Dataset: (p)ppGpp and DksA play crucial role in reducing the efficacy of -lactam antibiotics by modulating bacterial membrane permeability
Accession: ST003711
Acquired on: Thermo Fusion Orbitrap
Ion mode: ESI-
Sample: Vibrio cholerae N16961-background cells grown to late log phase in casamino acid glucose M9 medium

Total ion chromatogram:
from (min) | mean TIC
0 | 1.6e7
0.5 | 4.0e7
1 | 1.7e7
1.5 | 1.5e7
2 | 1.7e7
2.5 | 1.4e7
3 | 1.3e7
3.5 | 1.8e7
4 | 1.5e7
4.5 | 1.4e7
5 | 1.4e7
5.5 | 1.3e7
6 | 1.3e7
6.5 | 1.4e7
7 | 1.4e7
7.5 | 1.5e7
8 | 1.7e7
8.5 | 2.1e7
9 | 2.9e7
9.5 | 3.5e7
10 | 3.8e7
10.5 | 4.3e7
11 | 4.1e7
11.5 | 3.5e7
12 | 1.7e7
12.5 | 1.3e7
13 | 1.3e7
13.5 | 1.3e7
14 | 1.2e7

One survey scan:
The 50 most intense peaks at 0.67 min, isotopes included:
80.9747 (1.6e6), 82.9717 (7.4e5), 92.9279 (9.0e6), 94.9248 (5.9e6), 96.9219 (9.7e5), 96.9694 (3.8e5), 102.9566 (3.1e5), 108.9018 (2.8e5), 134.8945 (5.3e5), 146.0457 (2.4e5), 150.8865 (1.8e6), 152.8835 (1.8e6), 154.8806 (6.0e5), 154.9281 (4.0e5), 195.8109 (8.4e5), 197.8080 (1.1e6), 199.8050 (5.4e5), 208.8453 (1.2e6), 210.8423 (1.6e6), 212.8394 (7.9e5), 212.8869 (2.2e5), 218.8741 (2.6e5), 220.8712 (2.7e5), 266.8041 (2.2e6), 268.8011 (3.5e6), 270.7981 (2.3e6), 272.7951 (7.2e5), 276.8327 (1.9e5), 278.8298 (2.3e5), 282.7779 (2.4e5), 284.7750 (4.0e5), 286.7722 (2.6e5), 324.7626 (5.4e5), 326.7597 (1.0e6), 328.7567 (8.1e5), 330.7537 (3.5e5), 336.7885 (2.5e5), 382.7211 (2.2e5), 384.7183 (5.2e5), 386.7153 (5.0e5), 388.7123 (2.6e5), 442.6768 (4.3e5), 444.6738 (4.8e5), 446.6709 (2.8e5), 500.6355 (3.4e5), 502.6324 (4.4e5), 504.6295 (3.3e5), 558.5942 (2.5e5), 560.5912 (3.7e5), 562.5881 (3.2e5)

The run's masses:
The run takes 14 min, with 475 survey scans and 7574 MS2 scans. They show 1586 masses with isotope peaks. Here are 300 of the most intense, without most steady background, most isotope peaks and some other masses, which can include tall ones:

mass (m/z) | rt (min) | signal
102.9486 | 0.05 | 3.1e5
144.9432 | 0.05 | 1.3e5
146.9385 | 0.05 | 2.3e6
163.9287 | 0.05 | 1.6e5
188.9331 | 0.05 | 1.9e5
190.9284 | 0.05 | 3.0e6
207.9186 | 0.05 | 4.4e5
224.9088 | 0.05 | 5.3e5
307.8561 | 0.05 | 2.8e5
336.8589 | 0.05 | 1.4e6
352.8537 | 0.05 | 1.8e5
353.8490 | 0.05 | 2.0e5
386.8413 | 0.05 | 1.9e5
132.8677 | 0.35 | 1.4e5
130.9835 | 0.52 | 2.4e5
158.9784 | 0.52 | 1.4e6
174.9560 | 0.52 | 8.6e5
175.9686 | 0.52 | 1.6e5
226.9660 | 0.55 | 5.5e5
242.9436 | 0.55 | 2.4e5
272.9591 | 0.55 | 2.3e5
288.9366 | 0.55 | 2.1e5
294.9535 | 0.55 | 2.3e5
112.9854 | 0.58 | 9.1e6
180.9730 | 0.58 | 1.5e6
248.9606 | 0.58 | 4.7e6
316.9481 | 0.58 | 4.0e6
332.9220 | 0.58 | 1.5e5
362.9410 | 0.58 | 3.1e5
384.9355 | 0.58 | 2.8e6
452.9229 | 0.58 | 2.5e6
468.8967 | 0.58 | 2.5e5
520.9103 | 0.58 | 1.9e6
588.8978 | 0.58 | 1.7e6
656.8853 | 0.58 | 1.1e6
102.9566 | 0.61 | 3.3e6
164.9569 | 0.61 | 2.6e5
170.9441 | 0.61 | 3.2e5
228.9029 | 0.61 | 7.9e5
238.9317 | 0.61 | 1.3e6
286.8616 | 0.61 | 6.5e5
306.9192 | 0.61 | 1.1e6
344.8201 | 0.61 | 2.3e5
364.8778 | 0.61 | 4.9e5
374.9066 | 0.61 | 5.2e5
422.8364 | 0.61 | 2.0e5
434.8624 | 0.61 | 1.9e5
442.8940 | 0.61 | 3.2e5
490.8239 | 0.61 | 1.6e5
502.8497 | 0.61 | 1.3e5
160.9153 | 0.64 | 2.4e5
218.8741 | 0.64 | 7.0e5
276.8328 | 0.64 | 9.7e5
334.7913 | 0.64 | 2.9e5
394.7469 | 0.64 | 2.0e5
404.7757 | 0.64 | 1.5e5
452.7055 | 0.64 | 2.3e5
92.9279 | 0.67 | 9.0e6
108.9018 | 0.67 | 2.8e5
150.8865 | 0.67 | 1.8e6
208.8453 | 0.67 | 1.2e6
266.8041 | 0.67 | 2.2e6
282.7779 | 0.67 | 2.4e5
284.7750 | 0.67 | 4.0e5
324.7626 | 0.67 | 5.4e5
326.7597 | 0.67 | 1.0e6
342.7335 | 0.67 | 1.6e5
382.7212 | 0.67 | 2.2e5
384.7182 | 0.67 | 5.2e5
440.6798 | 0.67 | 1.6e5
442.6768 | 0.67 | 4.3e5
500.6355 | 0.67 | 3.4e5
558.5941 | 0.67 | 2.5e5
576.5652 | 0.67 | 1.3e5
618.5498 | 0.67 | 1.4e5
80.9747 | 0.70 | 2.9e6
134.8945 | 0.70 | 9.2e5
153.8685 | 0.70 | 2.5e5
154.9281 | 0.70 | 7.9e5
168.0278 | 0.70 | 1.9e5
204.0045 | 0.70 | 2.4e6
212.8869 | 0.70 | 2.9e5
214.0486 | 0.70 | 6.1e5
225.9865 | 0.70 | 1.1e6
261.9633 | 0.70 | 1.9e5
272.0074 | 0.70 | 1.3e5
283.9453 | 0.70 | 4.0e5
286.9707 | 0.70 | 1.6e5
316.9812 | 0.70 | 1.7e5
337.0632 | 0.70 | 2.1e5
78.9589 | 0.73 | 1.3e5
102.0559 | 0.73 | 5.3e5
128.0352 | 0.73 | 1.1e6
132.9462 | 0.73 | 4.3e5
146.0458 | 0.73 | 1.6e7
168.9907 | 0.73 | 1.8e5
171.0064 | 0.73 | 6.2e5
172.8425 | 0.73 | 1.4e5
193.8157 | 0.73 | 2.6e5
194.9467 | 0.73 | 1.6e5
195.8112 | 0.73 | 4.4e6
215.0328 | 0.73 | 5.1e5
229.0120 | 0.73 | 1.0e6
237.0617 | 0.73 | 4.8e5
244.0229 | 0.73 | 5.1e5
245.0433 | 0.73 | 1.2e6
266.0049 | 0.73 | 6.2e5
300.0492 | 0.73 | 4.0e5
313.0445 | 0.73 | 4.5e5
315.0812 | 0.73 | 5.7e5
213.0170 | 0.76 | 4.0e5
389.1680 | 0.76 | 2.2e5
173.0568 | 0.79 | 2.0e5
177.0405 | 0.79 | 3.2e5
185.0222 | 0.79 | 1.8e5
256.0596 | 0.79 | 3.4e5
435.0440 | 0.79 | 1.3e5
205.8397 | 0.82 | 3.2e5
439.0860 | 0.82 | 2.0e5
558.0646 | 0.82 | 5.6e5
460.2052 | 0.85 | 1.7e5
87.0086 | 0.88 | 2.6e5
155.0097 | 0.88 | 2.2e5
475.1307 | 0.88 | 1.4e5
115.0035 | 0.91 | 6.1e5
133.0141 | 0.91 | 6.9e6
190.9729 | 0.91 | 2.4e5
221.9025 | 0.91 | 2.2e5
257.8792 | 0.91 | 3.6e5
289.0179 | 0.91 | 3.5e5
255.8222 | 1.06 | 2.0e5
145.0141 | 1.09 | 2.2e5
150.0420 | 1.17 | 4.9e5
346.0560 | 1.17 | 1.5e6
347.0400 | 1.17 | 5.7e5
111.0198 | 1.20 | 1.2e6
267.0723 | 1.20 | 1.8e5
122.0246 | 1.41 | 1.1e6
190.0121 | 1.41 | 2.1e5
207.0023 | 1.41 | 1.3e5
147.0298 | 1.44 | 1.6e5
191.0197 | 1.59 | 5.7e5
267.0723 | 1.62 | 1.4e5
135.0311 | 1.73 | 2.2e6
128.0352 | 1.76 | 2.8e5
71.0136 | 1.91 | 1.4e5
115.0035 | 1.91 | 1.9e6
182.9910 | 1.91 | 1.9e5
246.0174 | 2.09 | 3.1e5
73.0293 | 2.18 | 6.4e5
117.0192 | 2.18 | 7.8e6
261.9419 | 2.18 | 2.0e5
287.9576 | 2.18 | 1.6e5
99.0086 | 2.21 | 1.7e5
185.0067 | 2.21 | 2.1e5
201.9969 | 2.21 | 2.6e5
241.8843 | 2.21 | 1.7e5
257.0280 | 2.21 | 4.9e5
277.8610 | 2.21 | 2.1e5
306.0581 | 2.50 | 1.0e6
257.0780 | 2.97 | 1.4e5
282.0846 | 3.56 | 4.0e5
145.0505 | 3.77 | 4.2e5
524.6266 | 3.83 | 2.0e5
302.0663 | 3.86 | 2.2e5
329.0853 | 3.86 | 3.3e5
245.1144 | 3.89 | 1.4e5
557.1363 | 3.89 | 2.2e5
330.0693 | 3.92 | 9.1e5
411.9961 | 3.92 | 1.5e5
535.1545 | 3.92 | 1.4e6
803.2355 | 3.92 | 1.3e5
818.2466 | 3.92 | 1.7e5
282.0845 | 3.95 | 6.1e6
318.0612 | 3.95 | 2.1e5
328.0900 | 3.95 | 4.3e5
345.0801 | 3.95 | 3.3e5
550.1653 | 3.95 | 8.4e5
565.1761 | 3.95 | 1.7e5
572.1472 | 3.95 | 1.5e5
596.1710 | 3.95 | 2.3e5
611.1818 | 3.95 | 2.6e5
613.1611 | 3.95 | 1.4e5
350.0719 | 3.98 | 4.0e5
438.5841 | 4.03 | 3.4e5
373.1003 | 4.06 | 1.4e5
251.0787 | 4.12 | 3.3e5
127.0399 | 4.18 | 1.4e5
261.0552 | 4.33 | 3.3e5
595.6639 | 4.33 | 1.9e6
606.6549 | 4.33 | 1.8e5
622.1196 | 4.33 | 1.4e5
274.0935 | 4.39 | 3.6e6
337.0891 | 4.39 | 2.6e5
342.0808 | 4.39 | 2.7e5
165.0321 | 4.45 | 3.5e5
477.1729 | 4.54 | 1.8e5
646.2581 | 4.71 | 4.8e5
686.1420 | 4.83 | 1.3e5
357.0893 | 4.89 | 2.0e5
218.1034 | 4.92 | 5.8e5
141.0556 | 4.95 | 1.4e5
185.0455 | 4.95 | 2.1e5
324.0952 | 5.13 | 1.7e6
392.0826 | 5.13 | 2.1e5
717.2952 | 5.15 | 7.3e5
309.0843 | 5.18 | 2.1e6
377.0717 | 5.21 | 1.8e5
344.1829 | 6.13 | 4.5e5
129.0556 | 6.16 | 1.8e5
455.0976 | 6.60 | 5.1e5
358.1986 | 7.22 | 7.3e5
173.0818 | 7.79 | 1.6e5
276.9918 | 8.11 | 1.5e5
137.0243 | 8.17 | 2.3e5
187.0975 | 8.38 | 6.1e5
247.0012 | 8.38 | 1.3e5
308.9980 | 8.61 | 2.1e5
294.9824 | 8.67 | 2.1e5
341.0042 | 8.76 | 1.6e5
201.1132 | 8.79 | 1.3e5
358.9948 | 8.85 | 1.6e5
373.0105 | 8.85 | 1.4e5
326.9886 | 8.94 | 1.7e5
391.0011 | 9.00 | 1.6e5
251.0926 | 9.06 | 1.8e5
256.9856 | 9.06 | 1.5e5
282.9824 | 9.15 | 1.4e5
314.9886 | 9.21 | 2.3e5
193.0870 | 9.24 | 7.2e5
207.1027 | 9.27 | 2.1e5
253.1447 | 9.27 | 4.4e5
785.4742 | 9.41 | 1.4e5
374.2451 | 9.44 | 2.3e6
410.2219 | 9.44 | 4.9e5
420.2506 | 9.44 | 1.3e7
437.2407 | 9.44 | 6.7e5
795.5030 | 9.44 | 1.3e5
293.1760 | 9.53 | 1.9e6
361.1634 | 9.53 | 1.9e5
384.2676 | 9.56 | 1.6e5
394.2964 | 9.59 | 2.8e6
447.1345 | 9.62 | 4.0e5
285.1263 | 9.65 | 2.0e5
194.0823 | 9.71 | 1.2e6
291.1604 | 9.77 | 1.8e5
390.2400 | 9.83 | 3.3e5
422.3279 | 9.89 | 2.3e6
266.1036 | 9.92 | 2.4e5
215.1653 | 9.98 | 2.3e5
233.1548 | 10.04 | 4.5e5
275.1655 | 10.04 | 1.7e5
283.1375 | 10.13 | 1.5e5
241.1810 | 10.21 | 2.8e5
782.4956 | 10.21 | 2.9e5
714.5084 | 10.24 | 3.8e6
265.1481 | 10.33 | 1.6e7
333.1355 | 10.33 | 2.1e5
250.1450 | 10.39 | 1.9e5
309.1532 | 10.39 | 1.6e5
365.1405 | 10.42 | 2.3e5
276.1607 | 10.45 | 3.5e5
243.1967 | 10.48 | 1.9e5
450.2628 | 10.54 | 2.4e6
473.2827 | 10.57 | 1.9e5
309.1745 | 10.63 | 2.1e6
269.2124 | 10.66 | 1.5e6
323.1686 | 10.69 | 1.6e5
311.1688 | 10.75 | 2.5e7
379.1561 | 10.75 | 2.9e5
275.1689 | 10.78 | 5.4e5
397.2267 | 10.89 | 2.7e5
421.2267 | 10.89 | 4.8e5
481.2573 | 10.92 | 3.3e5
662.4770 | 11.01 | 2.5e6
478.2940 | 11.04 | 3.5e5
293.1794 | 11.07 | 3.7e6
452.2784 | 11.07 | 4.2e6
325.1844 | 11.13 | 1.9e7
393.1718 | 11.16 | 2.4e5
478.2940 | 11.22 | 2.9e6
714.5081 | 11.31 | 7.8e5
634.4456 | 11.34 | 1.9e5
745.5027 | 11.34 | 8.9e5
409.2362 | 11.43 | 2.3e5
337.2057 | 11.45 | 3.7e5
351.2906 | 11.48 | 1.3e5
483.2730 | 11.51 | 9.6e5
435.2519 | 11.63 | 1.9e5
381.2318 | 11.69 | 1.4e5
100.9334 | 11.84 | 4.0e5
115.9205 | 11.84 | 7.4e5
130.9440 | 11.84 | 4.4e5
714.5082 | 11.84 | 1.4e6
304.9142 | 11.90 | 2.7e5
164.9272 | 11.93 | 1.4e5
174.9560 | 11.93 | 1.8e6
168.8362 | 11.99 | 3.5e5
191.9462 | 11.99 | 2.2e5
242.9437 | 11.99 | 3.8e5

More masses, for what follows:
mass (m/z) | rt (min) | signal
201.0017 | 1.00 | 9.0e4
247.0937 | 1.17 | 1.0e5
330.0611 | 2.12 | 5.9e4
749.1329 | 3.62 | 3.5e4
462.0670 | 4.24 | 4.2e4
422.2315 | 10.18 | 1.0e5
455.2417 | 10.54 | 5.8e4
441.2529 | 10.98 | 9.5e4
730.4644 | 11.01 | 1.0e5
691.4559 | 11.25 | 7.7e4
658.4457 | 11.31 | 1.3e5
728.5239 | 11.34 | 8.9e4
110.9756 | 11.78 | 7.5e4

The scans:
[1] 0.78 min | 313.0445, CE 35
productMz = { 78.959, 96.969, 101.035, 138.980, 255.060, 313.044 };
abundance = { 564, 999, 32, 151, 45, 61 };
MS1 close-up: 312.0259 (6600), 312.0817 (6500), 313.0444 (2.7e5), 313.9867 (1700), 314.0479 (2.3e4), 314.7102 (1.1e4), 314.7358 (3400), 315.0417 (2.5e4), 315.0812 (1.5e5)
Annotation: [M-H]- of C8H15N2O9P; best candidate, uncertain: Phosphoribosyl-N-formylglycineamide, O=CNCC(=O)NC1OC(COP(=O)(O)O)C(O)C1O. Estimated probability 0.67.
Fragment ions:
  78.959 O3P-
  96.969 H2O4P-
  138.980 C2H4O5P- (loss of C6H10N2O4)
  313.044 C8H14N2O9P- (precursor)
Possible structures for C8H15N2O9P [M-H]- (probability):
  67% Phosphoribosyl-N-formylglycineamide, O=CNCC(=O)NC1OC(COP(=O)(O)O)C(O)C1O
  3% O=CNCC(=O)NC1OCC(O)C(O)C1OP(=O)(O)O
  30% something else

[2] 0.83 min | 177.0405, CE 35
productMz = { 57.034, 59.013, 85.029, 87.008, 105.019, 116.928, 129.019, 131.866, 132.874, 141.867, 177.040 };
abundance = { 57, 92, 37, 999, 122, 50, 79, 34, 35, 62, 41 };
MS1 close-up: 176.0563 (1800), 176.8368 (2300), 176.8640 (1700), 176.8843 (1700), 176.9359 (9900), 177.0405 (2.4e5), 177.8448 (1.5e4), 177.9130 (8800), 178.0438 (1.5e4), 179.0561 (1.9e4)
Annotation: C6H10O6, seen as [M-H]-. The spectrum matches 2-keto-3-deoxy-d-gluconic acid, OC(CC(=O)C(=O)O)C(O)CO (MSI level 2).
Fragment ions:
  57.034 C3H5O- (loss of C3H4O5)
  59.013 C2H3O2- acetate or sugar cross-ring ion
  85.029 C4H5O2- (loss of C2H4O4)
  87.008 C3H3O3- (loss of C3H6O3)
  129.019 C5H5O4- (loss of CH4O2)
  177.040 C6H9O6- (precursor)

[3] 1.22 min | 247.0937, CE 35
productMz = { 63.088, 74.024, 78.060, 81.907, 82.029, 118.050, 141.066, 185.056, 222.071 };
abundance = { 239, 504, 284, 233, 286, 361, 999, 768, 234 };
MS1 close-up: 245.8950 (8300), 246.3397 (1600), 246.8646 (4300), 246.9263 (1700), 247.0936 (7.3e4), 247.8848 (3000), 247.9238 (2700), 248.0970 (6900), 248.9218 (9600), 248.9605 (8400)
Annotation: Tentatively Glu-Thr, CC(O)C(NC(=O)C(N)CCC(=O)O)C(=O)O or a related isomer (C9H16N2O6, [M-H]-). Estimated probability 0.58. Likely class: Carboxylic acids and derivatives.
Fragment ions:
  74.024 C2H4NO2- (loss of C7H11NO4)
  82.029 C4H4NO- (loss of C5H11NO5)
  118.050 C4H8NO3- (loss of C5H7NO3)
  141.066 C6H9N2O2- (loss of C3H6O4)
  185.056 C7H9N2O4- (loss of C2H6O2)

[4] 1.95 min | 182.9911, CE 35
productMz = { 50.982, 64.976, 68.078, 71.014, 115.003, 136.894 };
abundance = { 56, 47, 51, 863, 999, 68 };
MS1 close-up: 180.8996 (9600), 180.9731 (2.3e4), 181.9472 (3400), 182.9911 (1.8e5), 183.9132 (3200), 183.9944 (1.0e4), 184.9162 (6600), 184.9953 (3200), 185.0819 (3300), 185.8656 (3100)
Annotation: [M-H+HCOONa]- of C4H4O4; best candidate, uncertain: Fumaric acid, O=C(O)C=CC(=O)O. Another ion of the same compound would help confirm this. Estimated probability 0.62.
Fragment ions:
  71.014 C3H3O2- (loss of C2HNaO4)
  115.003 C4H3O4- (loss of CHNaO2)

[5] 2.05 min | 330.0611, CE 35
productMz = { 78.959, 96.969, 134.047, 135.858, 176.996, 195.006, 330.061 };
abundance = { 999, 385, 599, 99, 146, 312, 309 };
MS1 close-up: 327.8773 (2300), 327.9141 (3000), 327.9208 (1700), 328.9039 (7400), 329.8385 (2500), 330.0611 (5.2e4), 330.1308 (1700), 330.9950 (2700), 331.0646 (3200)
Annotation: Neutral formula C10H14N5O6P ([M-H]-); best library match Deoxyadenosine monophosphate, SMILES Nc1ncnc2c1ncn2C1CC(O)C(COP(=O)(O)O)O1.
Fragment ions:
  78.959 O3P- metaphosphate
  96.969 H2O4P- dihydrogen phosphate
  134.047 C5H4N5- deprotonated adenine
  195.006 C5H8O6P- (loss of C5H5N5)
  330.061 C10H13N5O6P- (precursor)

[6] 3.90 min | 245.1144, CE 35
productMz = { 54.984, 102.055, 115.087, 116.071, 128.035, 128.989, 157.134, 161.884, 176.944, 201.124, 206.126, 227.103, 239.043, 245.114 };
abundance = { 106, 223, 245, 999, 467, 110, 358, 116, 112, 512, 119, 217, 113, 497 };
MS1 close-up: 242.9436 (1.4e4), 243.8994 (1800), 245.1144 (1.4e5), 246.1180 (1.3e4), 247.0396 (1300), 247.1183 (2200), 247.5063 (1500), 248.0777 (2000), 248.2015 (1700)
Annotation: Tentatively Val-Glu, CC(C)C(N)C(=O)NC(CCC(=O)O)C(=O)O or a related isomer (C10H18N2O5, [M-H]-). Estimated probability 0.57.
Fragment ions:
  102.055 C4H8NO2- (loss of C6H9NO3)
  115.087 C5H11N2O- (loss of C5H6O4)
  116.071 C5H10NO2- (loss of C5H7NO3)
  128.035 C5H6NO3- (loss of C5H11NO2)
  157.134 C8H17N2O- (loss of C2O4)
  201.124 C9H17N2O3- (loss of CO2)
  227.103 C10H15N2O4- (loss of H2O)
  245.114 C10H17N2O5- (precursor)

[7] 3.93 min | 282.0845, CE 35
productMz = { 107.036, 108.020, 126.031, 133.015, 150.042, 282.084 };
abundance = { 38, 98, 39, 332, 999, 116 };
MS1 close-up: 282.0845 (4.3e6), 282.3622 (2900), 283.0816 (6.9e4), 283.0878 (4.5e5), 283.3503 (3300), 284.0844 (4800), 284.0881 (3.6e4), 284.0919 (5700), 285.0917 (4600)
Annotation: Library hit: Guanosine; C10H13N5O5; [M-H]-; Nc1nc(=O)c2ncn(C3OC(CO)C(O)C3O)c2[nH]1.
Fragment ions:
  107.036 C4H3N4- (loss of C6H9NO5)
  108.020 C4H2N3O- (loss of C6H10N2O4)
  126.031 C4H4N3O2- (loss of C6H8N2O3)
  150.042 C5H4N5O- (loss of C5H8O4)
  282.084 C10H12N5O5- (precursor)

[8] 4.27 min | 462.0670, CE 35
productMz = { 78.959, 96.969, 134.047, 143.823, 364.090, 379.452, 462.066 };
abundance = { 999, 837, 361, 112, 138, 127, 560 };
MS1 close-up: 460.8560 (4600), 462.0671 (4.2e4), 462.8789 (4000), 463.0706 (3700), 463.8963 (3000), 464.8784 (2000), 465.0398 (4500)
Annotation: Likely N(6)-(1,2-dicarboxyethyl)-AMP, O=C(O)CC(Nc1ncnc2c1ncn2C1OC(COP(=O)(O)O)C(O)C1O)C(=O)O (C14H18N5O11P, [M-H]-). Estimated probability 0.90. Likely class: Purine nucleotides.
Fragment ions:
  78.959 O3P- metaphosphate
  96.969 H2O4P- dihydrogen phosphate
  364.090 C14H14N5O7- (loss of H3PO4)
  462.066 C14H17N5O11P- (precursor)
Possible structures for C14H18N5O11P [M-H]- (probability):
  90% N(6)-(1,2-dicarboxyethyl)-AMP, O=C(O)CC(Nc1ncnc2c1ncn2C1OC(COP(=O)(O)O)C(O)C1O)C(=O)O
  10% something else

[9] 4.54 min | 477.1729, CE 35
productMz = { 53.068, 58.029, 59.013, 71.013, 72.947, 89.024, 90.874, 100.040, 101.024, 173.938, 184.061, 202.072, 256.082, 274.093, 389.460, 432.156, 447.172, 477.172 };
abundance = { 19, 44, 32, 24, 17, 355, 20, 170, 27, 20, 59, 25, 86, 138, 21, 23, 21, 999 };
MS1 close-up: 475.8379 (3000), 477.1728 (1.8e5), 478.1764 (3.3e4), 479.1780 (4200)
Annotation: [M-H]- of C19H30N2O12; best candidate, uncertain: (NAG)(anNAM)-None, CC(=O)NC1C(OC2C3COC(O3)C(NC(C)=O)C2OC(C)C(=O)O)OC(CO)C(O)C1O. Estimated probability 0.65.
Fragment ions:
  58.029 C2H4NO-
  59.013 C2H3O2-
  71.013 C3H3O2-
  89.024 C3H5O3-
  100.040 C4H6NO2-
  101.024 C4H5O3-
  184.061 C8H10NO4-
  202.072 C8H12NO5-
  256.082 C11H14NO6-
  274.093 C11H16NO7-
  477.172 C19H29N2O12- (precursor)
Possible structures for C19H30N2O12 [M-H]- (probability):
  65% (NAG)(anNAM)-None, CC(=O)NC1C(OC2C3COC(O3)C(NC(C)=O)C2OC(C)C(=O)O)OC(CO)C(O)C1O
  35% something else

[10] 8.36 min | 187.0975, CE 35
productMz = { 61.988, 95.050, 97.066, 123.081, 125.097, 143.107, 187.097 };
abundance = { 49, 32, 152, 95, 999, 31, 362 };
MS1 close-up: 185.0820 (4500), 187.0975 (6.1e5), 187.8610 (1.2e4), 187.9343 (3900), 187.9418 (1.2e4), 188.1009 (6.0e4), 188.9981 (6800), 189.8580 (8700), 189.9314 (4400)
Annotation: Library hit: Azelaic acid; C9H16O4; [M-H]-; O=C(O)CCCCCCCC(=O)O. The spectrum does not separate it from Aspinonene (CC(O)C=CC(O)(CO)C1OC1C).
Fragment ions:
  95.050 C6H7O- (loss of C3H8O3)
  97.066 C6H9O- (loss of C3H6O3)
  123.081 C8H11O- (loss of CH2O2 + H2O)
  125.097 C8H13O- (loss of CH2O3)
  143.107 C8H15O2- (loss of CO2)
  187.097 C9H15O4- (precursor)

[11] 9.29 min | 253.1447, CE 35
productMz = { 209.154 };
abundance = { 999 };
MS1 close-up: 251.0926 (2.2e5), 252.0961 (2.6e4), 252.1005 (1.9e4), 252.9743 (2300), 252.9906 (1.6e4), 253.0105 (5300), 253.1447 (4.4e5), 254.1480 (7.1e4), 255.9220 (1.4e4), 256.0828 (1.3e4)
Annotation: [M-H]- of C14H22O4; best candidate, uncertain: C=C1C(=O)OC(CCCCCCCC)C1C(=O)O. Estimated probability 0.66.
Fragment ions:
  209.154 C13H21O2- (loss of CO2)
Possible structures for C14H22O4 [M-H]- (probability):
  66% C=C1C(=O)OC(CCCCCCCC)C1C(=O)O
  3% 4-octyl-3,3a,4,6a-tetrahydrofuro[2,3-c]furan-2,6-dione, CCCCCCCCC1OC(=O)C2OC(=O)CC12
  31% something else

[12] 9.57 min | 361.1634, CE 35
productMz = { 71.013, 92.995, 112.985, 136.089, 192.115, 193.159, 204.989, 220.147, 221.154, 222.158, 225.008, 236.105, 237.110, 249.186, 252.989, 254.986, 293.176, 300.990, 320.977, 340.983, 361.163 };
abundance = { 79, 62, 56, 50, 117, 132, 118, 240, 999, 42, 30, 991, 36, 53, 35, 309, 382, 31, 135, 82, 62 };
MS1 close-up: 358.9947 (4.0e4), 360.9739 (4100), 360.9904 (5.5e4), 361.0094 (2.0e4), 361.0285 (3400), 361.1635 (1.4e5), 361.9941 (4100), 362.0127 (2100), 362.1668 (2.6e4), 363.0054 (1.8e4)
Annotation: [M-H+HCOONa]- of C17H26O4; best candidate, uncertain: CC(C)(C)C1=CC(O)(CCC(=O)O)C=C(C(C)(C)C)C1=O. Another ion of the same compound would help confirm this. Estimated probability 0.64.
Fragment ions:
  71.013 C3H3O2-
  92.995 C3H2NaO2-
  112.985 C2H2NaO4-
  192.115 C12H16O2-•
  193.159 C13H21O- (loss of C5H5NaO5)
  220.147 C14H20O2-•
  221.154 C14H21O2- (loss of C4H5NaO4)
  236.105 C13H16O4-•
  249.186 C16H25O2- (loss of C2HNaO4)
  293.176 C17H25O4- (loss of CHNaO2)
  361.163 C18H26NaO6- (precursor)

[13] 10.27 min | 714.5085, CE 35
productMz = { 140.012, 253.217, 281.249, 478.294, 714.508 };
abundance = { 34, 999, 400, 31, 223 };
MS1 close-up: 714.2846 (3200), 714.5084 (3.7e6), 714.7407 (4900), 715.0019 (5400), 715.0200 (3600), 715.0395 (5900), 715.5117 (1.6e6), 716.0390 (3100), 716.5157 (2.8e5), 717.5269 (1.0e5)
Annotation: phosphatidylethanolamine; PE 16:1_18:1; C39H74NO8P; [M-H]-.
Fragment ions:
  253.217 C16H29O2-
  281.249 C18H33O2-
  714.508 C39H73NO8P- (precursor)

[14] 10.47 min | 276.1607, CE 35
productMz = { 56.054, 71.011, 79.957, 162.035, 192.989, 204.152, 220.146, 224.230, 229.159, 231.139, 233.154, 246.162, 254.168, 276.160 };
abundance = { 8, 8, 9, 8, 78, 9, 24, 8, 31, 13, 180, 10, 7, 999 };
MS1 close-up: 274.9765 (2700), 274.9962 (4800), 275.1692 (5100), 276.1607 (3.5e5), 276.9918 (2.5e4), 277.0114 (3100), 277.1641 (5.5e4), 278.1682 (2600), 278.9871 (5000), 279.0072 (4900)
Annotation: Likely 2,6-ditert-butyl-4-[(E)-2-nitroethenyl]phenol, CC(C)(C)c1cc(C=C[N+](=O)[O-])cc(C(C)(C)C)c1O (C16H23NO3, [M-H]-). Estimated probability 0.72.
Fragment ions:
  220.146 C14H20O2-•
  231.139 C15H19O2- (loss of CH3NO)
  233.154 C15H21O2- (loss of HNCO)
  276.160 C16H22NO3- (precursor)
Possible structures for C16H23NO3 [M-H]- (probability):
  72% 2,6-ditert-butyl-4-[(E)-2-nitroethenyl]phenol, CC(C)(C)c1cc(C=C[N+](=O)[O-])cc(C(C)(C)C)c1O
  28% something else

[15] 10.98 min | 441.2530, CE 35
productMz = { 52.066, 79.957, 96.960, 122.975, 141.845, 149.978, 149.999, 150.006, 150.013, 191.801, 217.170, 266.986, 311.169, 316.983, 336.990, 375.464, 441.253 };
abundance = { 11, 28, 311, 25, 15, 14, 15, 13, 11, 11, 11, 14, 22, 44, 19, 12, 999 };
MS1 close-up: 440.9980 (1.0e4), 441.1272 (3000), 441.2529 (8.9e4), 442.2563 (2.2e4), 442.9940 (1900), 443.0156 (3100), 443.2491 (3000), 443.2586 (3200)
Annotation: Tentatively CCCCCCCCCCCCOCCOCCOCCOCCOS(=O)(=O)O or a related isomer (C20H42O8S, [M-H]-). Estimated probability 0.55.
Fragment ions:
  96.960 HO4S-
  122.975 C2H3O4S-
  311.169 C17H27O3S-
  441.253 C20H41O8S- (precursor)

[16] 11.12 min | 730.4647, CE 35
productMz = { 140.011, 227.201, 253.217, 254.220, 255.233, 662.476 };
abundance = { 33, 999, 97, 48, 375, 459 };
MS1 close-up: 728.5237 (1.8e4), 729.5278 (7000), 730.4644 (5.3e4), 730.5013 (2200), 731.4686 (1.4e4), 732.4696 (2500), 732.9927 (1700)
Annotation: [M-H+HCOONa]- of PE 30:0, C35H70NO8P. Another ion of the same compound would help confirm this. Estimated probability 0.92.
Fragment ions:
  227.201 C14H27O2-
  253.217 C16H29O2-
  255.233 C16H31O2-
  662.476 C35H69NO8P- (loss of CHNaO2)

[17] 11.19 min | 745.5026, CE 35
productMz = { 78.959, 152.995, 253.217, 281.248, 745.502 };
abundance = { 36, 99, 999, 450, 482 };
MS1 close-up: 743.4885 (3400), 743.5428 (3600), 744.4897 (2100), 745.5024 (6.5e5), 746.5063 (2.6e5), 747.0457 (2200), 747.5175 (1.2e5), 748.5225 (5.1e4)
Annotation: Level 3: PG 16:1_18:1 | C40H75O10P | [M-H]-. Chain lengths come from the fragments; sn-positions and double-bond positions are open.
Fragment ions:
  152.995 C3H6O5P-
  253.217 C16H29O2-
  281.248 C18H33O2-
  745.502 C40H74O10P- (precursor)

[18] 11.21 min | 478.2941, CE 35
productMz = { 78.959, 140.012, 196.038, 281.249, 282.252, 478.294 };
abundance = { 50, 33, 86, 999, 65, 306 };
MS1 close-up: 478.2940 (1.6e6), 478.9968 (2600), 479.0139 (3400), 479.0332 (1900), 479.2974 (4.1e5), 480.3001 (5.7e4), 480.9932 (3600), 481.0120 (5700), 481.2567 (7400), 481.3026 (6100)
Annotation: LPE 18:1, C23H46NO7P, [M-H]-; lysophosphatidylethanolamine by its class-specific fragments.
Fragment ions:
  78.959 O3P-
  196.038 C5H11NO5P-
  281.249 C18H33O2- (loss of C5H12NO5P)
  478.294 C23H45NO7P- (precursor)

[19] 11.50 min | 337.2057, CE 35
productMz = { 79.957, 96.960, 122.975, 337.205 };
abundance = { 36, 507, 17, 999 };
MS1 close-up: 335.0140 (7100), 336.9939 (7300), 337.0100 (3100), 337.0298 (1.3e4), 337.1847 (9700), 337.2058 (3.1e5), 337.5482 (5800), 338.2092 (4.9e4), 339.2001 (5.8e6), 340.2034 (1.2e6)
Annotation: [M-H]- of C16H34O5S; probably 2-tetradecoxyethyl hydrogen sulfate, CCCCCCCCCCCCCCOCCOS(=O)(=O)O or a near isomer. Estimated probability 0.79.
Fragment ions:
  96.960 HO4S-
  337.205 C16H33O5S- (precursor)

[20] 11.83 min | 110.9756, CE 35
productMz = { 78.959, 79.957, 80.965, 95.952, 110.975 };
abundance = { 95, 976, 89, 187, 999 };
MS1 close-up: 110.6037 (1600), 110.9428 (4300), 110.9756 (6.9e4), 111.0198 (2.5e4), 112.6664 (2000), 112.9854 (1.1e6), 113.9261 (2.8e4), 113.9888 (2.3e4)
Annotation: Likely Methyl bisulfate, COS(=O)(=O)O (CH4O4S, [M-H]-). Estimated probability 0.81. Likely class: Organic sulfuric acids and derivatives.
Fragment ions:
  80.965 HO3S- (loss of CH2O)
  110.975 CH3O4S- (precursor)
Possible structures for CH4O4S [M-H]- (probability):
  81% Methyl bisulfate, COS(=O)(=O)O
  19% something else

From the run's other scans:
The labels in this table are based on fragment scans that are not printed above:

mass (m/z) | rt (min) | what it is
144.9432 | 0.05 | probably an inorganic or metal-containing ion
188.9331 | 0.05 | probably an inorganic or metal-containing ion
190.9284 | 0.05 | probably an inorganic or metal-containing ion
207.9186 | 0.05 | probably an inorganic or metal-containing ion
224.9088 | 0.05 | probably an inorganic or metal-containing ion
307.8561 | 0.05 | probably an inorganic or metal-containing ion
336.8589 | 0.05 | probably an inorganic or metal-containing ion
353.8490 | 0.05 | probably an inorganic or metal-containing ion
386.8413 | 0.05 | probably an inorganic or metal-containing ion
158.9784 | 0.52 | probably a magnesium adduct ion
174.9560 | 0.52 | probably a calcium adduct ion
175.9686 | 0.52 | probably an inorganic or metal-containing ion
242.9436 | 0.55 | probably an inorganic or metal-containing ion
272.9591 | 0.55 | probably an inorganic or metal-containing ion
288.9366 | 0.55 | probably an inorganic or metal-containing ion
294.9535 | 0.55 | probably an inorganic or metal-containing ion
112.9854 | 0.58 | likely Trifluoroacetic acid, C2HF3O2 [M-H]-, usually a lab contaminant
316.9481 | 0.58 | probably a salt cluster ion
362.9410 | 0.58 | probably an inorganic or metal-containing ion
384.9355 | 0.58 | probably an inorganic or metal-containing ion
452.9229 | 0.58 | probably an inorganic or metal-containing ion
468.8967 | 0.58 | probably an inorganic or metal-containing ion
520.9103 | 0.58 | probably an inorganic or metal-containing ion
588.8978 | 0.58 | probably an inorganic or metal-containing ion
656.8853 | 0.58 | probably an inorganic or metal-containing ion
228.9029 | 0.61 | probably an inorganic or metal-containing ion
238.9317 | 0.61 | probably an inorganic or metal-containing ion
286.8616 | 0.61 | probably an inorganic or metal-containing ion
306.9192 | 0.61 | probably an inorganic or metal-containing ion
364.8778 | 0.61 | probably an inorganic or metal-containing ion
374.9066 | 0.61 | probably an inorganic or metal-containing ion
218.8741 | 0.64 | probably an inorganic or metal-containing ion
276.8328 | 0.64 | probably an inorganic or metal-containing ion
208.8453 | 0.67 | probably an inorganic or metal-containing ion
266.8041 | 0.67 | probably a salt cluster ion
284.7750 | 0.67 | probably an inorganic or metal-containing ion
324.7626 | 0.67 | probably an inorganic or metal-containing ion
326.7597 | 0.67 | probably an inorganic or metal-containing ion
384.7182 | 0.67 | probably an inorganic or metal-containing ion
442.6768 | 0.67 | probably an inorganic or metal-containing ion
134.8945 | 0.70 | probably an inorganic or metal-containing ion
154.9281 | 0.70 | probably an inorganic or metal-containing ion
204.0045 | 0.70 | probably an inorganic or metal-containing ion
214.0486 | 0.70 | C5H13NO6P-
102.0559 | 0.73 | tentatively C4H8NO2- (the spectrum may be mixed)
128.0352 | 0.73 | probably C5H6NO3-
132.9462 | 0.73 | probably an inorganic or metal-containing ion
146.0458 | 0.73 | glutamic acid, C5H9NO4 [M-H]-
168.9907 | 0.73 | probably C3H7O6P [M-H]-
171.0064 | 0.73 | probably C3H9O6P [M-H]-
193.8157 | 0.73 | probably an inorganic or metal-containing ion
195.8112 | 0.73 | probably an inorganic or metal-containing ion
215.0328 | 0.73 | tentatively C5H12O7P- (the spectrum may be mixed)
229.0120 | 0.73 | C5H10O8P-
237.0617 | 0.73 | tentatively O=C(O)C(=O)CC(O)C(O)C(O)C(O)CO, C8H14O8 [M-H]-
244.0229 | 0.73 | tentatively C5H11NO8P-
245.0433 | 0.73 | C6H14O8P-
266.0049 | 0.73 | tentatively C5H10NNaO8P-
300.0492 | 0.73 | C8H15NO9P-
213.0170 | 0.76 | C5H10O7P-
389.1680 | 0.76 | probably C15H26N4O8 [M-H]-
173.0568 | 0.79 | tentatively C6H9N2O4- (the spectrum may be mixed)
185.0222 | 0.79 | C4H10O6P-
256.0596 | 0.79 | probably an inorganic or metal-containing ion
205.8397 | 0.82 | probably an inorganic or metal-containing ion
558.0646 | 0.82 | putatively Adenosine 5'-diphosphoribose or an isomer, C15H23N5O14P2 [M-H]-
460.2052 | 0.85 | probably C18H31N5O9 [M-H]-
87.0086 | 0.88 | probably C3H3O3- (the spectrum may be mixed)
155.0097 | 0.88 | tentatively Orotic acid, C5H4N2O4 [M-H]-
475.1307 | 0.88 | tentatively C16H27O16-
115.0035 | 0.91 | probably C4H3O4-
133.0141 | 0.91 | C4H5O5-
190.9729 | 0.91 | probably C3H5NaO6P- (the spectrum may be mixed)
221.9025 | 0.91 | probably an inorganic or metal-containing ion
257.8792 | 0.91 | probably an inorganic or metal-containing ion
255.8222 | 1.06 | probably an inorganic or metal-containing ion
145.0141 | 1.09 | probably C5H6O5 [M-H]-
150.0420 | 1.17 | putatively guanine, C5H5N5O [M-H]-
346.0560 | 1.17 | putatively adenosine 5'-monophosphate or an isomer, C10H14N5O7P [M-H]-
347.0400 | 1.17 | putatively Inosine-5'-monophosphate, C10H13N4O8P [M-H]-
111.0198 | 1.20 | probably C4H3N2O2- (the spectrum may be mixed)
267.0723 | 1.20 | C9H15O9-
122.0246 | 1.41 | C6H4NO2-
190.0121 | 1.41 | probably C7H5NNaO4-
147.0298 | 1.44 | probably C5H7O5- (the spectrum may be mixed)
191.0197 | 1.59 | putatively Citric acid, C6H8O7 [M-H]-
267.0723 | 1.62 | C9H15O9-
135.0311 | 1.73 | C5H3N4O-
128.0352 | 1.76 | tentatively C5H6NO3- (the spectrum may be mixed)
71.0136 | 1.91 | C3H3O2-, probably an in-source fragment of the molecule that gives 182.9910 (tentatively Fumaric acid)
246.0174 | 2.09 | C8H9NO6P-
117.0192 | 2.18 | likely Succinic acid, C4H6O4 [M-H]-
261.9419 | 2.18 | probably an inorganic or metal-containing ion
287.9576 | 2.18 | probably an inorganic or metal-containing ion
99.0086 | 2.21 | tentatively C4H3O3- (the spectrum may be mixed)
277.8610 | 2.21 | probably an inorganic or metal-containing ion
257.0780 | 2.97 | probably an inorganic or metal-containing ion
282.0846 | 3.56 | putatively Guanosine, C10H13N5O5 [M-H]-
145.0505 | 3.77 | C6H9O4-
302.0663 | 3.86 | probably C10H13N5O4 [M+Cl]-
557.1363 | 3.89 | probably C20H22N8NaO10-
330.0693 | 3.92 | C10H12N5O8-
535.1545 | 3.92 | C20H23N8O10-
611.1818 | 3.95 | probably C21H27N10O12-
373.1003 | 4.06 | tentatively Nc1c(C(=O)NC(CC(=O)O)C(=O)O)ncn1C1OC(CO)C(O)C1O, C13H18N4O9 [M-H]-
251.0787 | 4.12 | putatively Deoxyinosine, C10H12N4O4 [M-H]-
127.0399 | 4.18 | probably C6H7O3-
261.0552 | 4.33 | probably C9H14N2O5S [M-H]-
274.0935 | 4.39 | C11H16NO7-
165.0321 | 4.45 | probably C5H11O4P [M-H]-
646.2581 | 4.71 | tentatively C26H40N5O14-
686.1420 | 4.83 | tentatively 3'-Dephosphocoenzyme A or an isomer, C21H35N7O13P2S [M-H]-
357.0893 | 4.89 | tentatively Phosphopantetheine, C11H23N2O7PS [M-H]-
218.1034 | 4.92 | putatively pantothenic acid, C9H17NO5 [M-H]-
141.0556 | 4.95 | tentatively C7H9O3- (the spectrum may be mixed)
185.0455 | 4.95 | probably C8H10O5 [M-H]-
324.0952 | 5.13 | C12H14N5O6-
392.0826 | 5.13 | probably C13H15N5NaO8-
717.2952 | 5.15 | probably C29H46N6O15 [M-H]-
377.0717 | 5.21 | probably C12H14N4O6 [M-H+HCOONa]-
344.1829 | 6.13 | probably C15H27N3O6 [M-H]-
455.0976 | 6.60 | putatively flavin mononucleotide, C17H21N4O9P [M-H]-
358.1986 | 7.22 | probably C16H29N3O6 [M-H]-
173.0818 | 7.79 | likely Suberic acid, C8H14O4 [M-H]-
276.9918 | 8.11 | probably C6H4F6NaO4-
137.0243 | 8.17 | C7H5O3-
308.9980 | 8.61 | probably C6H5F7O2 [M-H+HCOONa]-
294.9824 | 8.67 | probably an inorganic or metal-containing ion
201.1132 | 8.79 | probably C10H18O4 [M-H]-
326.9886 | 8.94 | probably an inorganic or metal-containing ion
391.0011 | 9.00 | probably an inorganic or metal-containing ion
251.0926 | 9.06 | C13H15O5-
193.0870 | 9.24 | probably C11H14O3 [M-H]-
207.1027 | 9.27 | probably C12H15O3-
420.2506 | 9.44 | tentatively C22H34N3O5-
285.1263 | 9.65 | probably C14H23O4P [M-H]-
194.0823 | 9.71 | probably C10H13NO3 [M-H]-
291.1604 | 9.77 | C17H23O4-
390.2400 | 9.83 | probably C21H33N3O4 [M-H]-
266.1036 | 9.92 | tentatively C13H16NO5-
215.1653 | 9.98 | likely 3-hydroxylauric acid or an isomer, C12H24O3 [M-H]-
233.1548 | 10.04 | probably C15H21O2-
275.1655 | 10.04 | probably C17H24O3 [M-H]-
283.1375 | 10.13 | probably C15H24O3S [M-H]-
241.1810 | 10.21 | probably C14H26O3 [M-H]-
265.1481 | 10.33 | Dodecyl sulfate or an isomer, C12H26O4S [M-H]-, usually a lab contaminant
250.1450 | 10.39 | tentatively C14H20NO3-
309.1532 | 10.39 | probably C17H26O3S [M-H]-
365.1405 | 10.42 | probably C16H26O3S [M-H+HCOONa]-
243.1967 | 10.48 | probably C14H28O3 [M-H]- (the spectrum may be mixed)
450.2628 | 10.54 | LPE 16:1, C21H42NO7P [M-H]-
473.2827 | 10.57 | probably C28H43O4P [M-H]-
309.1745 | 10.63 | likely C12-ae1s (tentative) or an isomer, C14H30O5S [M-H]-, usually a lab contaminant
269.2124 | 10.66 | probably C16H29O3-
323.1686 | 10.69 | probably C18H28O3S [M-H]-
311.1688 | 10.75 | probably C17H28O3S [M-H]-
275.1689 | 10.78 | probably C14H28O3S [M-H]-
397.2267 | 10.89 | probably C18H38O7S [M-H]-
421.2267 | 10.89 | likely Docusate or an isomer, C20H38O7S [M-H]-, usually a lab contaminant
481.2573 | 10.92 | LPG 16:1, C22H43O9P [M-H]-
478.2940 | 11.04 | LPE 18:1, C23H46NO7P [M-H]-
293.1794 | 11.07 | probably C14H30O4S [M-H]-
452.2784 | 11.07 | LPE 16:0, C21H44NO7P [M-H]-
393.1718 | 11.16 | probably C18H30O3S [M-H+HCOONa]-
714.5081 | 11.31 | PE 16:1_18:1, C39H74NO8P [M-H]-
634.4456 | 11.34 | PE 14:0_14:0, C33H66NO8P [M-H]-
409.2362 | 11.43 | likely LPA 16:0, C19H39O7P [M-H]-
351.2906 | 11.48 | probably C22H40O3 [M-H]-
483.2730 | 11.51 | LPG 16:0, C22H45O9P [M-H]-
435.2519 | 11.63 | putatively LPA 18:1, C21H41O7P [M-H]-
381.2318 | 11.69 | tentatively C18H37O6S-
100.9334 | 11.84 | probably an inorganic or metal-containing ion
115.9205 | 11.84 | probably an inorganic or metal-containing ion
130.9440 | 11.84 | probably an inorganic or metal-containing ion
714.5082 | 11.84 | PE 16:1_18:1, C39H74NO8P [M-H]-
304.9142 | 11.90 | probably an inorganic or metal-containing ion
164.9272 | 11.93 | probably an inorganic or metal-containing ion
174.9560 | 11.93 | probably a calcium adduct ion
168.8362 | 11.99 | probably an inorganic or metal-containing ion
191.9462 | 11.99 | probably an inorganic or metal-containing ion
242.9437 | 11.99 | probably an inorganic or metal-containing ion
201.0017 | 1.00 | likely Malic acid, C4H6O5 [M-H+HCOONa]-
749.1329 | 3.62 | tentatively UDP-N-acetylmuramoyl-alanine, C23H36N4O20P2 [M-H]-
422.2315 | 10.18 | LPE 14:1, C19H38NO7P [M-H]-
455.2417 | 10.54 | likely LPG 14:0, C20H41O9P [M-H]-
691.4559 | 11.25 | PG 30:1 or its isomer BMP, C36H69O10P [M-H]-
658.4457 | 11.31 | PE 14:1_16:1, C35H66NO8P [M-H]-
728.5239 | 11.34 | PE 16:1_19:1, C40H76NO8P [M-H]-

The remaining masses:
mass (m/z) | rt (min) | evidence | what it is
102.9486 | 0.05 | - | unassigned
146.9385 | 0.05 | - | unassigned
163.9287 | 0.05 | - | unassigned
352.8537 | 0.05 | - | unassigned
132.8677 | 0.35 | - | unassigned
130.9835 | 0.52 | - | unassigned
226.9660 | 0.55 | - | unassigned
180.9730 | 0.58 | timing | probably [M-H+HCOONa]- of the molecule that gives 112.9854 (likely Trifluoroacetic acid), usually a lab contaminant
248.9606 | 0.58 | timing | probably [2M+Na-2H]- of the molecule that gives 112.9854 (likely Trifluoroacetic acid), usually a lab contaminant
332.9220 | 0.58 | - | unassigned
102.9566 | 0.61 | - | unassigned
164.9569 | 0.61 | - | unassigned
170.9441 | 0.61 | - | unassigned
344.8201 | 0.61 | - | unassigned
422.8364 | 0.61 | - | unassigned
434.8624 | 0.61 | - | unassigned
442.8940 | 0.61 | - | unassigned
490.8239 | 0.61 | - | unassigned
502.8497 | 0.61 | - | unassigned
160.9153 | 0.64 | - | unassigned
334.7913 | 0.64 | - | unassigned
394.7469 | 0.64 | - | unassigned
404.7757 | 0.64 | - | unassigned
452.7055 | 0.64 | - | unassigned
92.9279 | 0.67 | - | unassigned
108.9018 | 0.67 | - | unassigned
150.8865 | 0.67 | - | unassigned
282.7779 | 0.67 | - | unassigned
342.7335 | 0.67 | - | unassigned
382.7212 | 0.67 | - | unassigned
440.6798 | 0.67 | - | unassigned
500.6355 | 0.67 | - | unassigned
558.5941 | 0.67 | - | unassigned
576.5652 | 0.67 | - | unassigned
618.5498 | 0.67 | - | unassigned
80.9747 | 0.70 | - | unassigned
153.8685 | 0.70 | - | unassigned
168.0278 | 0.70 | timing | probably [M+Na-2H]- of the molecule that gives 146.0458 (glutamic acid)
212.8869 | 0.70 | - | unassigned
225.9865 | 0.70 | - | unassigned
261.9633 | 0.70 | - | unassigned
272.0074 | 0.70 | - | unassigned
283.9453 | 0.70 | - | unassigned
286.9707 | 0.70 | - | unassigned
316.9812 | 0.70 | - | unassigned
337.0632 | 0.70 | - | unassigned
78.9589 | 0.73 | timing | probably an in-source fragment of the molecule that gives 313.0445 (tentatively Phosphoribosyl-N-formylglycineamide)
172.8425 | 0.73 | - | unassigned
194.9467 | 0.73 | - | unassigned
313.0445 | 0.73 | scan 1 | tentatively Phosphoribosyl-N-formylglycineamide, C8H15N2O9P [M-H]-
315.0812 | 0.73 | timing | probably [2M+Na-2H]- of the molecule that gives 146.0458 (glutamic acid)
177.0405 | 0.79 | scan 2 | putatively 2-keto-3-deoxy-d-gluconic acid, C6H10O6 [M-H]-
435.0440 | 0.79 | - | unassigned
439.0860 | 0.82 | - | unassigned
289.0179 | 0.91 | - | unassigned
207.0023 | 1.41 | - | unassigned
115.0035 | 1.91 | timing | probably [M-H]- of the molecule that gives 182.9910 (tentatively Fumaric acid)
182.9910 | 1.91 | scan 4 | tentatively Fumaric acid, C4H4O4 [M-H+HCOONa]-
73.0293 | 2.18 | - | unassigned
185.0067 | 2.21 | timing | probably [M-H+HCOONa]- of the molecule that gives 117.0192 (likely Succinic acid)
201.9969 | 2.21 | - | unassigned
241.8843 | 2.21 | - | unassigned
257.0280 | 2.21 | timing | probably [2M+Na-2H]- of the molecule that gives 117.0192 (likely Succinic acid)
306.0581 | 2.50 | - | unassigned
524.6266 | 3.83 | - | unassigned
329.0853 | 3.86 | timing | probably [M+NO3]- of the molecule that gives 302.0663 (C10H13N5O4)
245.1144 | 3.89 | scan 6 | tentatively Val-Glu or an isomer, C10H18N2O5 [M-H]-
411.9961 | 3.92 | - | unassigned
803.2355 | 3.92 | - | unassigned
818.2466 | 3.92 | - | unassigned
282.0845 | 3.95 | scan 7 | putatively Guanosine, C10H13N5O5 [M-H]-
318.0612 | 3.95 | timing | probably [M+Cl]- of the molecule that gives 282.0845 (putatively Guanosine)
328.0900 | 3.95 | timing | probably [M+HCOO]- of the molecule that gives 282.0845 (putatively Guanosine)
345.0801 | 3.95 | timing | probably [M+NO3]- of the molecule that gives 282.0845 (putatively Guanosine)
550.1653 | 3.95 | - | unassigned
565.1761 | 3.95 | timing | probably [2M-H]- of the molecule that gives 282.0845 (putatively Guanosine)
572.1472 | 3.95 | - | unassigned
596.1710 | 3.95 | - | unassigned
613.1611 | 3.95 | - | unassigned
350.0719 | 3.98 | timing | probably [M-H+HCOONa]- of the molecule that gives 282.0845 (putatively Guanosine)
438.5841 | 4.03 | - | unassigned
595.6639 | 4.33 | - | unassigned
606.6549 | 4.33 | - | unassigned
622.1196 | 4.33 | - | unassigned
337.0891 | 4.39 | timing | probably [M+NO3]- of the molecule that gives 274.0935 (C11H17NO7)
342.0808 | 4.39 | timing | probably [M-H+HCOONa]- of the molecule that gives 274.0935 (C11H17NO7)
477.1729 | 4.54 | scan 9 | tentatively (NAG)(anNAM)-None, C19H30N2O12 [M-H]-
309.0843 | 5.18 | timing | probably [M-H]- of the molecule that gives 377.0717 (C12H14N4O6)
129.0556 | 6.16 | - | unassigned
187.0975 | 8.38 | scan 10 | putatively Azelaic acid or an isomer, C9H16O4 [M-H]-
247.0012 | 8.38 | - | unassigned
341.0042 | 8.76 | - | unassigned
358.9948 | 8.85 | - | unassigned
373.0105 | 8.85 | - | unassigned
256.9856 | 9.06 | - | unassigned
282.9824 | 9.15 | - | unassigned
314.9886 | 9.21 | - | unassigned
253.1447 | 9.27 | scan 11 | tentatively C=C1C(=O)OC(CCCCCCCC)C1C(=O)O, C14H22O4 [M-H]-
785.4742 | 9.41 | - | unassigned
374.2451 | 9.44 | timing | probably [M-H]- of the molecule that gives 420.2506 (tentatively C21H33N3O3)
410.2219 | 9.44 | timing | probably [M+Cl]- of the molecule that gives 420.2506 (tentatively C21H33N3O3)
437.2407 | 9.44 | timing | probably [M+NO3]- of the molecule that gives 420.2506 (tentatively C21H33N3O3)
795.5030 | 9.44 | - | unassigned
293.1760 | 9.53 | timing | probably [M-H]- of the molecule that gives 361.1634 (tentatively CC(C)(C)C1=CC(O)(CCC(=O)O)C=C(C(C)(C)C)C1=O), usually a lab contaminant
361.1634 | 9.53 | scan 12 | tentatively CC(C)(C)C1=CC(O)(CCC(=O)O)C=C(C(C)(C)C)C1=O, C17H26O4 [M-H+HCOONa]-, usually a lab contaminant
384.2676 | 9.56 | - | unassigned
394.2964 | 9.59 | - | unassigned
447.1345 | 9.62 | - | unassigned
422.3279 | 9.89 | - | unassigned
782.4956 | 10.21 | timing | probably [M-H+HCOONa]- of the molecule that gives 714.5084 (PE 16:1_18:1)
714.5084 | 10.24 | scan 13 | PE 16:1_18:1, C39H74NO8P [M-H]-
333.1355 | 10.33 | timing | probably [M-H+HCOONa]- of the molecule that gives 265.1481 (Dodecyl sulfate or an isomer), usually a lab contaminant
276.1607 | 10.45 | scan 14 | likely 2,6-ditert-butyl-4-[(E)-2-nitroethenyl]phenol, C16H23NO3 [M-H]-, usually a lab contaminant
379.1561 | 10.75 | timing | probably [M-H+HCOONa]- of the molecule that gives 311.1688 (C17H28O3S)
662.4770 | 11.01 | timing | probably [M-H]- of the molecule that gives 730.4644 (likely PE 30:0)
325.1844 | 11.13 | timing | probably [M-H]- of the molecule that gives 393.1718 (C18H30O3S)
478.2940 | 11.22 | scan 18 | LPE 18:1, C23H46NO7P [M-H]-
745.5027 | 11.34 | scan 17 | PG 16:1_18:1 or its isomer BMP, C40H75O10P [M-H]-
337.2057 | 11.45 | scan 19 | likely 2-tetradecoxyethyl hydrogen sulfate or an isomer, C16H34O5S [M-H]-, usually a lab contaminant
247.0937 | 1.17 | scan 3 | tentatively Glu-Thr or an isomer, C9H16N2O6 [M-H]-
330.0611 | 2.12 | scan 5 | putatively Deoxyadenosine monophosphate, C10H14N5O6P [M-H]-
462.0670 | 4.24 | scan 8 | likely N(6)-(1,2-dicarboxyethyl)-AMP, C14H18N5O11P [M-H]-
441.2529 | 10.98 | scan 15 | tentatively CCCCCCCCCCCCOCCOCCOCCOCCOS(=O)(=O)O or an isomer, C20H42O8S [M-H]-, usually a lab contaminant
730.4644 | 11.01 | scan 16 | likely PE 30:0, C35H70NO8P [M-H+HCOONa]-
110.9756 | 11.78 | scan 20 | likely Methyl bisulfate, CH4O4S [M-H]-

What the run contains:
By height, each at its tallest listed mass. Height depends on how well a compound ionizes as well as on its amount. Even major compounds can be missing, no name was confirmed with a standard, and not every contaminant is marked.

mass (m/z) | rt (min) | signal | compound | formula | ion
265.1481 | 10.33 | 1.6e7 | Dodecyl sulfate or an isomer, usually a lab contaminant | C12H26O4S | [M-H]-
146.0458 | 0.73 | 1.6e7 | glutamic acid | C5H9NO4 | [M-H]-
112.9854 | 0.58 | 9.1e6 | likely Trifluoroacetic acid, usually a lab contaminant | C2HF3O2 | [M-H]-
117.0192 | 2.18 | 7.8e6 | likely Succinic acid | C4H6O4 | [M-H]-
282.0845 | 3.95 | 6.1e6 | putatively Guanosine | C10H13N5O5 | [M-H]-
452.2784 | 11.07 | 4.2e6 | LPE 16:0 | C21H44NO7P | [M-H]-
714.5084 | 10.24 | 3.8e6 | PE 16:1_18:1 | C39H74NO8P | [M-H]-
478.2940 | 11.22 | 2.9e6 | LPE 18:1 | C23H46NO7P | [M-H]-
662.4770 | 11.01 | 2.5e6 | likely PE 30:0 | C35H70NO8P | probably [M-H]-
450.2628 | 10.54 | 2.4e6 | LPE 16:1 | C21H42NO7P | [M-H]-
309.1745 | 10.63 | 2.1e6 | likely C12-ae1s (tentative) or an isomer, usually a lab contaminant | C14H30O5S | [M-H]-
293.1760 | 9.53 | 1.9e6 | tentatively CC(C)(C)C1=CC(O)(CCC(=O)O)C=C(C(C)(C)C)C1=O, usually a lab contaminant | C17H26O4 | probably [M-H]-
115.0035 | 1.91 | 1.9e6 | tentatively Fumaric acid | C4H4O4 | probably [M-H]-
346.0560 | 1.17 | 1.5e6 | putatively adenosine 5'-monophosphate or an isomer | C10H14N5O7P | [M-H]-
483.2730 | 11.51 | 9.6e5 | LPG 16:0 | C22H45O9P | [M-H]-
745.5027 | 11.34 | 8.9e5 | PG 16:1_18:1 or its isomer BMP | C40H75O10P | [M-H]-
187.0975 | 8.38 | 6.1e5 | putatively Azelaic acid or an isomer | C9H16O4 | [M-H]-
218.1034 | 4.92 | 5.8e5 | putatively pantothenic acid | C9H17NO5 | [M-H]-
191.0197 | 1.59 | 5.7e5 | putatively Citric acid | C6H8O7 | [M-H]-
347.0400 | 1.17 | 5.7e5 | putatively Inosine-5'-monophosphate | C10H13N4O8P | [M-H]-
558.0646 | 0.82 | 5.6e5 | putatively Adenosine 5'-diphosphoribose or an isomer | C15H23N5O14P2 | [M-H]-
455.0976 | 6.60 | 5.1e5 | putatively flavin mononucleotide | C17H21N4O9P | [M-H]-
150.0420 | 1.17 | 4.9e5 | putatively guanine | C5H5N5O | [M-H]-
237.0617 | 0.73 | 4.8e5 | tentatively O=C(O)C(=O)CC(O)C(O)C(O)C(O)CO | C8H14O8 | [M-H]-
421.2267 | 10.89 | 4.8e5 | likely Docusate or an isomer, usually a lab contaminant | C20H38O7S | [M-H]-
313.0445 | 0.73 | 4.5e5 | tentatively Phosphoribosyl-N-formylglycineamide | C8H15N2O9P | [M-H]-
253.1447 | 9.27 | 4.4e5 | tentatively C=C1C(=O)OC(CCCCCCCC)C1C(=O)O | C14H22O4 | [M-H]-
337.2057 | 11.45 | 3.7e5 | likely 2-tetradecoxyethyl hydrogen sulfate or an isomer, usually a lab contaminant | C16H34O5S | [M-H]-
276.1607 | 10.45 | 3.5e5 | likely 2,6-ditert-butyl-4-[(E)-2-nitroethenyl]phenol, usually a lab contaminant | C16H23NO3 | [M-H]-
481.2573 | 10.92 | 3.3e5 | LPG 16:1 | C22H43O9P | [M-H]-
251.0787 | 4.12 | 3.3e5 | putatively Deoxyinosine | C10H12N4O4 | [M-H]-
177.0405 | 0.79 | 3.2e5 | putatively 2-keto-3-deoxy-d-gluconic acid | C6H10O6 | [M-H]-
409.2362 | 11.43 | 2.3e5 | likely LPA 16:0 | C19H39O7P | [M-H]-
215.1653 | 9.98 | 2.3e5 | likely 3-hydroxylauric acid or an isomer | C12H24O3 | [M-H]-
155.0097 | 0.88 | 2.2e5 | tentatively Orotic acid | C5H4N2O4 | [M-H]-
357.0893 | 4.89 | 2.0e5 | tentatively Phosphopantetheine | C11H23N2O7PS | [M-H]-
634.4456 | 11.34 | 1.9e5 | PE 14:0_14:0 | C33H66NO8P | [M-H]-
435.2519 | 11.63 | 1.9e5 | putatively LPA 18:1 | C21H41O7P | [M-H]-
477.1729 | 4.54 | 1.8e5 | tentatively (NAG)(anNAM)-None | C19H30N2O12 | [M-H]-
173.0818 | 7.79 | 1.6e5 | likely Suberic acid | C8H14O4 | [M-H]-
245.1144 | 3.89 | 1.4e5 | tentatively Val-Glu or an isomer | C10H18N2O5 | [M-H]-
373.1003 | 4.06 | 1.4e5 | tentatively Nc1c(C(=O)NC(CC(=O)O)C(=O)O)ncn1C1OC(CO)C(O)C1O | C13H18N4O9 | [M-H]-
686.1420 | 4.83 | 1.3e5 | tentatively 3'-Dephosphocoenzyme A or an isomer | C21H35N7O13P2S | [M-H]-
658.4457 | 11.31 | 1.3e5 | PE 14:1_16:1 | C35H66NO8P | [M-H]-
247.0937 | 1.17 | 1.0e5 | tentatively Glu-Thr or an isomer | C9H16N2O6 | [M-H]-
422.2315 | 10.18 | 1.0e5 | LPE 14:1 | C19H38NO7P | [M-H]-
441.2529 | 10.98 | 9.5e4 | tentatively CCCCCCCCCCCCOCCOCCOCCOCCOS(=O)(=O)O or an isomer, usually a lab contaminant | C20H42O8S | [M-H]-
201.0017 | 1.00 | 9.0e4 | likely Malic acid | C4H6O5 | [M-H+HCOONa]-
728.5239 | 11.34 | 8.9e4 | PE 16:1_19:1 | C40H76NO8P | [M-H]-
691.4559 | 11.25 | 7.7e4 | PG 30:1 or its isomer BMP | C36H69O10P | [M-H]-
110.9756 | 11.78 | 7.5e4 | likely Methyl bisulfate | CH4O4S | [M-H]-
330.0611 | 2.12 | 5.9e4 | putatively Deoxyadenosine monophosphate | C10H14N5O6P | [M-H]-
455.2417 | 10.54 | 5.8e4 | likely LPG 14:0 | C20H41O9P | [M-H]-
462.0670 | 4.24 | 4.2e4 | likely N(6)-(1,2-dicarboxyethyl)-AMP | C14H18N5O11P | [M-H]-
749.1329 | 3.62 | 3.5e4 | tentatively UDP-N-acetylmuramoyl-alanine | C23H36N4O20P2 | [M-H]-